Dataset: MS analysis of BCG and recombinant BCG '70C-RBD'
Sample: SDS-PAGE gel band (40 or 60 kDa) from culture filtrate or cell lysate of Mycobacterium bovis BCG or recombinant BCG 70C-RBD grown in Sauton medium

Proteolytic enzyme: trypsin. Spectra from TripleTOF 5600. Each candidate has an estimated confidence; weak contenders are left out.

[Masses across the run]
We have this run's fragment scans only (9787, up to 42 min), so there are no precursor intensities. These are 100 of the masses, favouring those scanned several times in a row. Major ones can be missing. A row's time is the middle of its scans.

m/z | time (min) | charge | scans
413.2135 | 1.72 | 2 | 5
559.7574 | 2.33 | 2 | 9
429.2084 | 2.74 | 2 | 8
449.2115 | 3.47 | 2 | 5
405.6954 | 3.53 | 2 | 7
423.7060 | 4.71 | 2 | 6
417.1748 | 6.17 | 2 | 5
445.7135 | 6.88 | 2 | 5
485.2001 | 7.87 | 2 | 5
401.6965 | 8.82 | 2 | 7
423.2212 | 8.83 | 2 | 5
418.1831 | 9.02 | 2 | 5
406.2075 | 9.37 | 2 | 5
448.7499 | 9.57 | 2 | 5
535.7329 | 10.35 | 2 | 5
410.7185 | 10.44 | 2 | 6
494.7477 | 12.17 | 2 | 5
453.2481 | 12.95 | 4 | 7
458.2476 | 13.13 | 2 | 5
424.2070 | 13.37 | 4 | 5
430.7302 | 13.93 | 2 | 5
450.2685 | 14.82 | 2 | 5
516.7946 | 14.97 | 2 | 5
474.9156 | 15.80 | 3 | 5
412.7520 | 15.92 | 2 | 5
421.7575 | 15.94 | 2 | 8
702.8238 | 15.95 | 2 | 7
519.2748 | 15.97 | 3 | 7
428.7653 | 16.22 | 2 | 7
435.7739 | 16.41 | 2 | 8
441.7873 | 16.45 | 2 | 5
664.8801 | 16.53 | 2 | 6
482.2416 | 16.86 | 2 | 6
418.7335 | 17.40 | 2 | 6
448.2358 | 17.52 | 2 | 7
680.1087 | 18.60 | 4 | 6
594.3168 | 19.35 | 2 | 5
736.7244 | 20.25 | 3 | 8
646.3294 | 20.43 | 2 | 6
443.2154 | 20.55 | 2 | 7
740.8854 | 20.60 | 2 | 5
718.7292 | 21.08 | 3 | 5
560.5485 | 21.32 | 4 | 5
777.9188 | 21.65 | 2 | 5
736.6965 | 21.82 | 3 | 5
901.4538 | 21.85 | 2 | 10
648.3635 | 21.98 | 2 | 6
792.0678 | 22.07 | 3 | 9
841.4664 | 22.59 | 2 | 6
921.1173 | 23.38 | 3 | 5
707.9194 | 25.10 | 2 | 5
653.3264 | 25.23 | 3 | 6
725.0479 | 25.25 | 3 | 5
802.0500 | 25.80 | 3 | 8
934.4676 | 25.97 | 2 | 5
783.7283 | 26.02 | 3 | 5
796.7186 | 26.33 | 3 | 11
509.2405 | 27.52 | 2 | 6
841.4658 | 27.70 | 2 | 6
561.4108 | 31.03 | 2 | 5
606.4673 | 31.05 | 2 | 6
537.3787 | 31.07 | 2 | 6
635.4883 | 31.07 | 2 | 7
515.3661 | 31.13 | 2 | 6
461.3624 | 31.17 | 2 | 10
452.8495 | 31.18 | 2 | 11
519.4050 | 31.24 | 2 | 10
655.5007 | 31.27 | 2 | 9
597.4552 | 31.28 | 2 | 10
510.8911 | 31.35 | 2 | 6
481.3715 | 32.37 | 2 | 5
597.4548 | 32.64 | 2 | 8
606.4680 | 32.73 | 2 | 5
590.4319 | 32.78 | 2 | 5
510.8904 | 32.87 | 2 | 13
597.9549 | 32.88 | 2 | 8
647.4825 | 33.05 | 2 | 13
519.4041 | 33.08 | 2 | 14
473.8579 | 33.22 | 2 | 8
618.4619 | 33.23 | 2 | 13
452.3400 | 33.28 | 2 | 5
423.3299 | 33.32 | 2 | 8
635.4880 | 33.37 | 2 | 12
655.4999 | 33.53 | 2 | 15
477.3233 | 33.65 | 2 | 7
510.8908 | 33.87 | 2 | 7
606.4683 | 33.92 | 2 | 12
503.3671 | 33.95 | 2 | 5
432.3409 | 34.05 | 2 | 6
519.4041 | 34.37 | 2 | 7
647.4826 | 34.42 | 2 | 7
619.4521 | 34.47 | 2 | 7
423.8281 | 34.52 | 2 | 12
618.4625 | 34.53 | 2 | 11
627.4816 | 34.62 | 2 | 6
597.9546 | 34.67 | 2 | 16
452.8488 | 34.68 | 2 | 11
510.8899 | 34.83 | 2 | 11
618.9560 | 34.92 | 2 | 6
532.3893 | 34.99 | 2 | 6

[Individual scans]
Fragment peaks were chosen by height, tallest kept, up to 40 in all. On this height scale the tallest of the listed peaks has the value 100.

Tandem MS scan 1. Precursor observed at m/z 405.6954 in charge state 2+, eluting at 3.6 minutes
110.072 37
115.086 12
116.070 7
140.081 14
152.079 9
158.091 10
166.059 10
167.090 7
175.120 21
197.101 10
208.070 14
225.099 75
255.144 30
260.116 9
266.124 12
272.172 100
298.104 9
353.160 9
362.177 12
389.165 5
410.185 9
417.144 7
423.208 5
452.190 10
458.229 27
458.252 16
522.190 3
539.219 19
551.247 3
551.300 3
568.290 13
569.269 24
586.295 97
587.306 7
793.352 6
Best hit: SHQGEPR, 0.99
Peak identities:
272.172  y2
586.295  y5
225.099  b2
110.072  immonium H
255.144  y2-NH3
458.229  y4
569.269  y5-NH3
175.120  y1
539.219  b5
568.290  y5-H2O
266.124  internal HQ
362.177  y6++
158.091  y1-NH3
197.101  a2
452.190  internal HQGE
410.185  b4
353.160  b3
587.306  y5 isotope
522.190  b5-NH3

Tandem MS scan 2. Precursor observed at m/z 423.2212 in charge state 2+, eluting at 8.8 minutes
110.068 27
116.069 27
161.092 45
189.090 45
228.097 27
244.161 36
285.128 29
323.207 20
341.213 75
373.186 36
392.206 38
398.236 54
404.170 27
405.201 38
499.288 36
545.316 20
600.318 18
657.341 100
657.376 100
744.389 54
Best hit: TSGTTGPPK, 0.99
Peak identities:
657.341  y7
341.213  y3
398.236  y4
744.389  y8
161.092  a2
189.090  b2
244.161  y2
499.288  y5
228.097  b3-H2O
323.207  y3-H2O
600.318  y6

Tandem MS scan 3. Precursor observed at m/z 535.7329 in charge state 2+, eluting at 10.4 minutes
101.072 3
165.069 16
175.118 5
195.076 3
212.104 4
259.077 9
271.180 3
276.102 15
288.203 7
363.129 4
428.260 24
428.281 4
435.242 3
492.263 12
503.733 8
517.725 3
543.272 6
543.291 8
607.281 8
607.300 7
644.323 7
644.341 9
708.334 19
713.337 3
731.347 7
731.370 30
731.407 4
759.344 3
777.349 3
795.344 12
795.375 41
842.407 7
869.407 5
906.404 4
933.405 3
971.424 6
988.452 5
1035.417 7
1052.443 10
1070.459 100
Best hit: M(ox)QSTDGM(ox)IR, 0.99
Peak identities:
1070.459  precursor
795.375  y7
731.370  y7-CH4SO
428.260  y4-CH4SO
708.334  y6
276.102  b2
492.263  y4
259.077  b2-NH3
644.341  y6-CH4SO
607.281  y5
503.733  precursor-CH4SO++
543.291  y5-CH4SO
288.203  y2
175.118  y1
212.104  b2-CH4SO
906.404  y8-NH3
363.129  b3
271.180  y2-NH3
101.072  immonium Q
777.349  y7-H2O
435.242  y3

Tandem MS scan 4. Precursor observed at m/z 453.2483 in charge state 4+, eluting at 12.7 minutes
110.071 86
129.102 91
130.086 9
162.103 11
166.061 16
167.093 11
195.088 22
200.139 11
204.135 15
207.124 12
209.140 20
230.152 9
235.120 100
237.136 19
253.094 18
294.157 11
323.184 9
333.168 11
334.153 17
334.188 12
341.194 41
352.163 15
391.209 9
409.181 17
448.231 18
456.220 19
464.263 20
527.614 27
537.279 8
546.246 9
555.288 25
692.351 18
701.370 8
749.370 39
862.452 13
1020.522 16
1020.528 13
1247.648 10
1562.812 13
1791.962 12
Best hit: TKPHVNIGTIGHVDHGK, 0.99
Peak identities:
235.120  internal PH
129.102  y1-H2O
110.071  immonium H
341.194  y3
749.370  y7
527.614  y15+++
555.288  y5
195.088  internal GH
209.140  internal HV-CO
464.263  b4
456.220  y4
237.136  internal HV
448.231  internal PHVN
692.351  y6
253.094  internal DH
409.181  internal GHVD
1020.522  y10
204.135  y2
352.163  internal HVD
862.452  y8
1562.812  y15-H2O
207.124  internal PH-CO
334.188  internal PHV
294.157  internal GHV
167.093  internal GH-CO
1247.648  y12
130.086  y1-NH3
323.184  y3-H2O
230.152  b2
537.279  y5-H2O

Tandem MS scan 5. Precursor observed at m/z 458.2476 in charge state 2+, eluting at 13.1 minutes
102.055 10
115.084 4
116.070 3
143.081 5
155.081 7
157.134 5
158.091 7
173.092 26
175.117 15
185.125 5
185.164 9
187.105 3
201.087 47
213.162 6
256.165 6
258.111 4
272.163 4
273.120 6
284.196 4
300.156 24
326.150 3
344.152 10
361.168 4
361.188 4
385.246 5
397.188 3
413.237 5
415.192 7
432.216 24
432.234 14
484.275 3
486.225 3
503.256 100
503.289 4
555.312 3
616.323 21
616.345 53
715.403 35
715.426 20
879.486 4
Best hit: AEVIAAADR, 0.99
Peak identities:
503.256  y5
616.345  y6
201.087  b2
715.403  y7
173.092  a2
300.156  b3
432.216  y4
175.117  y1
102.055  immonium E
344.152  y3-NH3
185.164  internal VI-CO
415.192  y4-NH3
158.091  y1-NH3
256.165  internal IAA
213.162  internal VI
273.120  y2-NH3
185.125  internal IA
157.134  internal IA-CO
413.237  b4
143.081  internal AA
385.246  a4
272.163  a3
115.084  internal AA-CO
284.196  internal VIA
361.188  y3
258.111  internal AAD
484.275  b5
486.225  y5-NH3
555.312  b6

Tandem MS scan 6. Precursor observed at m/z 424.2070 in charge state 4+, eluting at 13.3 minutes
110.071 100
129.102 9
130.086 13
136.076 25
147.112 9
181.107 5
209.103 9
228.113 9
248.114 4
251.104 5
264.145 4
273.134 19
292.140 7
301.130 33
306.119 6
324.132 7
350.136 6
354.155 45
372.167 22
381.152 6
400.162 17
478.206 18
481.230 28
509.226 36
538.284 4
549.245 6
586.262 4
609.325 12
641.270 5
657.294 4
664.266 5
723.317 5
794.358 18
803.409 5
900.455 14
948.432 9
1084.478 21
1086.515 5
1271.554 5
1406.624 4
Best hit: HYAHVDAPGHADYIK, 0.99
Peak identities:
110.071  immonium H
354.155  b3-H2O
509.226  b4
301.130  b2
481.230  a4
136.076  immonium Y
372.167  b3
273.134  a2
794.358  b7
478.206  internal PGHAD
900.455  y8
130.086  y1-NH3
609.325  y5
129.102  y1-H2O
948.432  b9
209.103  internal AH
147.112  y1
324.132  internal HAD
292.140  internal PGH
381.152  internal GHAD
350.136  internal ADY
1271.554  b12
803.409  y7
641.270  internal PGHADY
723.317  b6
181.107  internal AH-CO
1086.515  y10
538.284  y4

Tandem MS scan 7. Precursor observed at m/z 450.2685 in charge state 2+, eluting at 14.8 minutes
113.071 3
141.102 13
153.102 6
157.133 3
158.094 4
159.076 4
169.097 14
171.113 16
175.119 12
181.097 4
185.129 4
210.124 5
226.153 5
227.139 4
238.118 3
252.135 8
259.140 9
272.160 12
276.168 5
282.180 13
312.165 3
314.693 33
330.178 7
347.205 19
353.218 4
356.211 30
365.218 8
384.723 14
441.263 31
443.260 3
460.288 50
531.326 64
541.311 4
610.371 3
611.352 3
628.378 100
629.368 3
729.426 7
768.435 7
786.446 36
Best hit: IGTPALATR, 0.99
Peak identities:
628.378  y6
531.326  y5
460.288  y4
786.446  y8
314.693  y6++
441.263  precursor-H2O++
356.211  y7-H2O++
347.205  y3
171.113  b2
169.097  internal PA
384.723  y8-H2O++
282.180  internal PAL
141.102  internal PA-CO
175.119  y1
272.160  b3
259.140  y2-NH3
365.218  y7++
729.426  y7
330.178  y3-NH3
768.435  y8-H2O
153.102  b2-H2O
276.168  y2
185.129  internal AL
158.094  y1-NH3
159.076  internal GT
353.218  internal PALA
157.133  internal AL-CO
443.260  y4-NH3
611.352  y6-NH3
610.371  y6-H2O

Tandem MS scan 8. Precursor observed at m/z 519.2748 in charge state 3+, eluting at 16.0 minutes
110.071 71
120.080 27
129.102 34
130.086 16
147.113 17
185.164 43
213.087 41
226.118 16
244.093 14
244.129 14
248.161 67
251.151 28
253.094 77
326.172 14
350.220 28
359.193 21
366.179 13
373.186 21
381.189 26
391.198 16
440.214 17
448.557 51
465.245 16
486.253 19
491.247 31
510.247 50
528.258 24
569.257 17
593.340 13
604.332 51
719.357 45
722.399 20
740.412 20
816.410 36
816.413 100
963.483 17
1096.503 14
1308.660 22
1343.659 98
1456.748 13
Best hit: VLHDKFPDLNETK, 0.99
Peak identities:
1343.659  y11
253.094  internal HD
110.071  immonium H
248.161  y2
448.557  y11+++
604.332  y5
719.357  y6
185.164  a2
213.087  internal PD
816.410  y7
129.102  y1-H2O
491.247  y4
251.151  internal LH
350.220  b3
120.080  immonium F
381.189  internal HDK
528.258  internal HDKF
1308.660  b11
359.193  y3-H2O
722.399  b6-H2O
740.412  b6
486.253  y12+++
147.113  y1
440.214  internal PDLN
569.257  internal PDLNE
963.483  y8
391.198  internal DKF
130.086  y1-NH3
465.245  b4
244.093  internal NE
326.172  internal PDL
244.129  internal DK
366.179  internal LHD
593.340  b5
1456.748  y12

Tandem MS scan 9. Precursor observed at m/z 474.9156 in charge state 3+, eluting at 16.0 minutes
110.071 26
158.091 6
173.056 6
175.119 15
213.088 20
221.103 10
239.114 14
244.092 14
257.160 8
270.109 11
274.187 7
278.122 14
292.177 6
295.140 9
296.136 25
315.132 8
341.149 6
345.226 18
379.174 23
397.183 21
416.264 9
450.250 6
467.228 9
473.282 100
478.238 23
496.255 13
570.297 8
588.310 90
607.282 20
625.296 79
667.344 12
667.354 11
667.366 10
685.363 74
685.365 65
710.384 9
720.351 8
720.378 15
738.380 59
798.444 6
Best hit: SAHTVELPDGAAVR, 0.99
Peak identities:
473.282  y5
588.310  y6
625.296  b6
685.363  y7
738.380  b7
110.071  immonium H
296.136  b3
478.238  b5-H2O
379.174  b4-H2O
397.183  b4
213.088  internal PD
607.282  b6-H2O
345.226  y3
175.119  y1
278.122  b3-H2O
239.114  internal HT
244.092  internal DGA
496.255  b5
270.109  internal PDG
667.354  y7-H2O
221.103  internal HT-H2O
467.228  internal HTVE
710.384  a7
416.264  y4
315.132  internal DGAA
257.160  y2-NH3
570.297  y6-H2O
274.187  y2
173.056  internal DG
158.091  y1-NH3
341.149  internal PDGA
798.444  y8

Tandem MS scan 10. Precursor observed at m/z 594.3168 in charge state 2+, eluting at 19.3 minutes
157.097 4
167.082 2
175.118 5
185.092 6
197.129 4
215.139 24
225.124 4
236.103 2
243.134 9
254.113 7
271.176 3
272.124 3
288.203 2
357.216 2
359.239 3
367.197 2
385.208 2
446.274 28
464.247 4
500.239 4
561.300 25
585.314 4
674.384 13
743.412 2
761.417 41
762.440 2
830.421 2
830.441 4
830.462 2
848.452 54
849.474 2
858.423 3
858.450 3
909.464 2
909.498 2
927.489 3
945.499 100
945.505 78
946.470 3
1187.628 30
Best hit: ELPSSLDSALR, 0.99
Peak identities:
945.499  y9
848.452  y8
761.417  y7
1187.628  precursor
446.274  y4
561.300  y5
215.139  a2
674.384  y6
243.134  b2
254.113  internal PSS-H2O
185.092  internal PS
175.118  y1
585.314  precursor-H2O++
225.124  b2-H2O
464.247  y9-H2O++
157.097  internal PS-CO
500.239  internal PSSLD
830.441  y8-H2O
272.124  internal PSS
359.239  y3
271.176  y2-NH3
927.489  y9-H2O
743.412  y7-H2O
288.203  y2
167.082  internal PS-H2O
385.208  internal LPSS

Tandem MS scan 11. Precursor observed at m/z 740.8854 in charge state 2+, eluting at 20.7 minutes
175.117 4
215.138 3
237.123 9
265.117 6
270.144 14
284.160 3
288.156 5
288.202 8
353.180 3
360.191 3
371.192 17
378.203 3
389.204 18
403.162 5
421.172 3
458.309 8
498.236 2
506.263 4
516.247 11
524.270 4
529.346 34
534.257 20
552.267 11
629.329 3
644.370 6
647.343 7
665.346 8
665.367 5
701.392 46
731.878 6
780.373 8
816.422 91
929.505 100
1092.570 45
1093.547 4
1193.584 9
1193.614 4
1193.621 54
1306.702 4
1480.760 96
Best hit: SSITYIDGDAGILR, 0.99
Peak identities:
929.505  y9
1480.760  precursor
816.422  y8
701.392  y7
1092.570  y10
529.346  y5
534.257  b5-H2O
389.204  b4
371.192  b4-H2O
270.144  b3-H2O
552.267  b5
1193.584  b12
237.123  internal TY-CO
665.346  b6
288.202  y2
780.373  b7
458.309  y4
647.343  b6-H2O
731.878  precursor-H2O++
265.117  internal TY
644.370  y6
288.156  b3
524.270  a5
1193.614  y11
175.117  y1
215.138  internal IT
378.203  internal ITY
360.191  internal ITY-H2O

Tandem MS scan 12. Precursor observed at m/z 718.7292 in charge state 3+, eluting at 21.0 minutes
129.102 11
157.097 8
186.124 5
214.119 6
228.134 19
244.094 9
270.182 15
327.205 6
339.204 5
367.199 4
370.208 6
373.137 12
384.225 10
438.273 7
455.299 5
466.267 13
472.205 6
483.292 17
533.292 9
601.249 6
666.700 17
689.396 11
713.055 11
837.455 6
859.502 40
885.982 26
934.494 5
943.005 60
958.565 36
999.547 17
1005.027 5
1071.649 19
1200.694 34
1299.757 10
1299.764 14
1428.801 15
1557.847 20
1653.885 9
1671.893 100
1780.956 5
Best hit: GVINVNEEVEIVGIRPSTTK, 0.99
Peak identities:
1671.893  y15
943.005  y17++
859.502  y8
958.565  y9
1200.694  y11
885.982  y16++
1557.847  y14
1071.649  y10
228.134  internal IN
666.700  y18+++
483.292  b5
999.547  y18++
270.182  b3
1428.801  y13
1299.764  y12
466.267  b5-NH3
373.137  internal NEE
129.102  a2
689.396  y6
713.055  precursor-NH3+++
384.225  b4
533.292  y5
1653.885  y15-H2O
244.094  internal NE
157.097  b2
214.119  internal NV
327.205  internal VIN
472.205  internal VNEE
455.299  a5
934.494  y17-NH3++
186.124  internal NV-CO
367.199  b4-NH3

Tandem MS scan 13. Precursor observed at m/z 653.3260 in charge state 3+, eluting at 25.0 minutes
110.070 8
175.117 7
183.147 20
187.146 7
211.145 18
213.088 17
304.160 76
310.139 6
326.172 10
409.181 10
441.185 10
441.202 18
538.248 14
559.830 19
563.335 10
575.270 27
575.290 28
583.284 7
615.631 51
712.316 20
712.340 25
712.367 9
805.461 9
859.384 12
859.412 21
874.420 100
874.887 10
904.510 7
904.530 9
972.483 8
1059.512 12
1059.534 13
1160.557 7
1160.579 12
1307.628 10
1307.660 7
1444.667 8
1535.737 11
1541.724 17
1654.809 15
Best hit: LPPDLDFTSLFHGVDER, 0.99
Peak identities:
874.420  y15++
304.160  y2
615.631  y16+++
575.270  y5
712.340  y6
859.412  y7
183.147  a2
211.145  b2
441.202  internal PDLD
213.088  internal PD
1654.809  b15
538.248  internal PPDLD
1059.512  y9
1160.579  y10
1535.737  y13
1307.628  y11
326.172  internal PDL
409.181  internal HGVD
110.070  immonium H
972.483  y8
175.117  y1
583.284  y15+++
310.139  internal PPD

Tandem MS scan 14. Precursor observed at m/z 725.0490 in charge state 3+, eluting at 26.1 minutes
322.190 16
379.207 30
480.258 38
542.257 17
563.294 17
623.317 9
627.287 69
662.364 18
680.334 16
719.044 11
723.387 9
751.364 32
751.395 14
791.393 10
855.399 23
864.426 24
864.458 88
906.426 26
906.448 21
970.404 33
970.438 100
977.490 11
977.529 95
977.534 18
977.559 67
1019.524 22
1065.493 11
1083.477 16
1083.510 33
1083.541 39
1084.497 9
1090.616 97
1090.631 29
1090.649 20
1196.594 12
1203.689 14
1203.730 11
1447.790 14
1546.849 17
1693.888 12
Best hit: AITAEHGALLILDEVM(ox)TGFR, 0.99
Peak identities:
970.438  y8
864.458  b9
627.287  y5
480.258  y4
1083.510  y9
751.364  b8
379.207  y3
1090.631  b11
906.426  y8-CH4SO
855.399  y7
1019.524  y9-CH4SO
662.364  y6-CH4SO
977.534  b10
542.257  y9++
563.294  y5-CH4SO
1546.849  b15
322.190  y2
680.334  b7
1447.790  b14
1203.689  b12
1196.594  y10
1693.888  b16
719.044  precursor-H2O+++
1065.493  y9-H2O
791.393  y7-CH4SO
623.317  b6
1084.497  y9 isotope

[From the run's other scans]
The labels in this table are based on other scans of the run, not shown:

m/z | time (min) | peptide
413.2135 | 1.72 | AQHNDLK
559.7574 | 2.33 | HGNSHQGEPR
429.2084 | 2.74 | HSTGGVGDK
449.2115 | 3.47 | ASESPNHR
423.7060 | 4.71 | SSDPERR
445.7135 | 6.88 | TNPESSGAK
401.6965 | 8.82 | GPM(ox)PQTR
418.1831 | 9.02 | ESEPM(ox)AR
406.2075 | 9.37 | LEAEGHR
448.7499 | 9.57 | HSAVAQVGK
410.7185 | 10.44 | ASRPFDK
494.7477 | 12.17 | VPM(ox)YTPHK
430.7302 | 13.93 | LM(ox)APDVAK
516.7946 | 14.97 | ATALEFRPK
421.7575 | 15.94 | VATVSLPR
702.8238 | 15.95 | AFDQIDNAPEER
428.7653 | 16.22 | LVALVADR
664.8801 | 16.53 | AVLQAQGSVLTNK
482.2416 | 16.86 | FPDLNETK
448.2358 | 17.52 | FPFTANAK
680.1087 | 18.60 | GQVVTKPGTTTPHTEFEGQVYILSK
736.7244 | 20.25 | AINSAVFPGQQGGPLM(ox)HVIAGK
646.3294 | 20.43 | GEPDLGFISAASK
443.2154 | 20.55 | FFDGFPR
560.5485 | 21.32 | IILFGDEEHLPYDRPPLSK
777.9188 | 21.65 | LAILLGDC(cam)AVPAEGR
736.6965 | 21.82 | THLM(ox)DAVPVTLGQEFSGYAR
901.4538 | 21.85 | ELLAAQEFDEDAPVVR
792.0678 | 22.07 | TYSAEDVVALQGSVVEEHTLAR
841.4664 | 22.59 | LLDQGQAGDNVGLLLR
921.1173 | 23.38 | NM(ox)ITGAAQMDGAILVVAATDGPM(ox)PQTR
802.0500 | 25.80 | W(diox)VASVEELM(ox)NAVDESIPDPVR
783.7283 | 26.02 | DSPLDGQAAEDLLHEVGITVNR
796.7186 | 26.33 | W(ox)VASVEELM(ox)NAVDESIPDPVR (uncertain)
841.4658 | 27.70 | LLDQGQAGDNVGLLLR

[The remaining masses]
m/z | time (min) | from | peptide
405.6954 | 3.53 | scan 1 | SHQGEPR
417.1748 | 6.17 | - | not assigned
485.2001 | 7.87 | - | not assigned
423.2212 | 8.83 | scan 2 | TSGTTGPPK
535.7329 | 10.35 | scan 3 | M(ox)QSTDGM(ox)IR
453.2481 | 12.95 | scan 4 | TKPHVNIGTIGHVDHGK
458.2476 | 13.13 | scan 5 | AEVIAAADR
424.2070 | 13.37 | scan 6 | HYAHVDAPGHADYIK
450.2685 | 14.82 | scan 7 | IGTPALATR
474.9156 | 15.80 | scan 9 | SAHTVELPDGAAVR
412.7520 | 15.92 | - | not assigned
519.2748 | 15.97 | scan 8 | VLHDKFPDLNETK
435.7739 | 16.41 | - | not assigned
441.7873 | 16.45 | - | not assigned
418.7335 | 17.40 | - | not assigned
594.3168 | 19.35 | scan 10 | ELPSSLDSALR
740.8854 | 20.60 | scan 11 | SSITYIDGDAGILR
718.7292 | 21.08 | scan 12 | GVINVNEEVEIVGIRPSTTK
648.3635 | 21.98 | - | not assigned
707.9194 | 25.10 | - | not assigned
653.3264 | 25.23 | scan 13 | LPPDLDFTSLFHGVDER
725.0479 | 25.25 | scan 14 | AITAEHGALLILDEVM(ox)TGFR
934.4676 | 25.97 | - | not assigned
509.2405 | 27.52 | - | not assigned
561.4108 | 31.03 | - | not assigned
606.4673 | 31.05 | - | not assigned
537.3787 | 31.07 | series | likely a PEG-type polymer or detergent, in a series 44.026 Da apart in neutral mass
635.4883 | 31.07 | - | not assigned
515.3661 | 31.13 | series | likely a PEG-type polymer or detergent, in a series 44.026 Da apart in neutral mass
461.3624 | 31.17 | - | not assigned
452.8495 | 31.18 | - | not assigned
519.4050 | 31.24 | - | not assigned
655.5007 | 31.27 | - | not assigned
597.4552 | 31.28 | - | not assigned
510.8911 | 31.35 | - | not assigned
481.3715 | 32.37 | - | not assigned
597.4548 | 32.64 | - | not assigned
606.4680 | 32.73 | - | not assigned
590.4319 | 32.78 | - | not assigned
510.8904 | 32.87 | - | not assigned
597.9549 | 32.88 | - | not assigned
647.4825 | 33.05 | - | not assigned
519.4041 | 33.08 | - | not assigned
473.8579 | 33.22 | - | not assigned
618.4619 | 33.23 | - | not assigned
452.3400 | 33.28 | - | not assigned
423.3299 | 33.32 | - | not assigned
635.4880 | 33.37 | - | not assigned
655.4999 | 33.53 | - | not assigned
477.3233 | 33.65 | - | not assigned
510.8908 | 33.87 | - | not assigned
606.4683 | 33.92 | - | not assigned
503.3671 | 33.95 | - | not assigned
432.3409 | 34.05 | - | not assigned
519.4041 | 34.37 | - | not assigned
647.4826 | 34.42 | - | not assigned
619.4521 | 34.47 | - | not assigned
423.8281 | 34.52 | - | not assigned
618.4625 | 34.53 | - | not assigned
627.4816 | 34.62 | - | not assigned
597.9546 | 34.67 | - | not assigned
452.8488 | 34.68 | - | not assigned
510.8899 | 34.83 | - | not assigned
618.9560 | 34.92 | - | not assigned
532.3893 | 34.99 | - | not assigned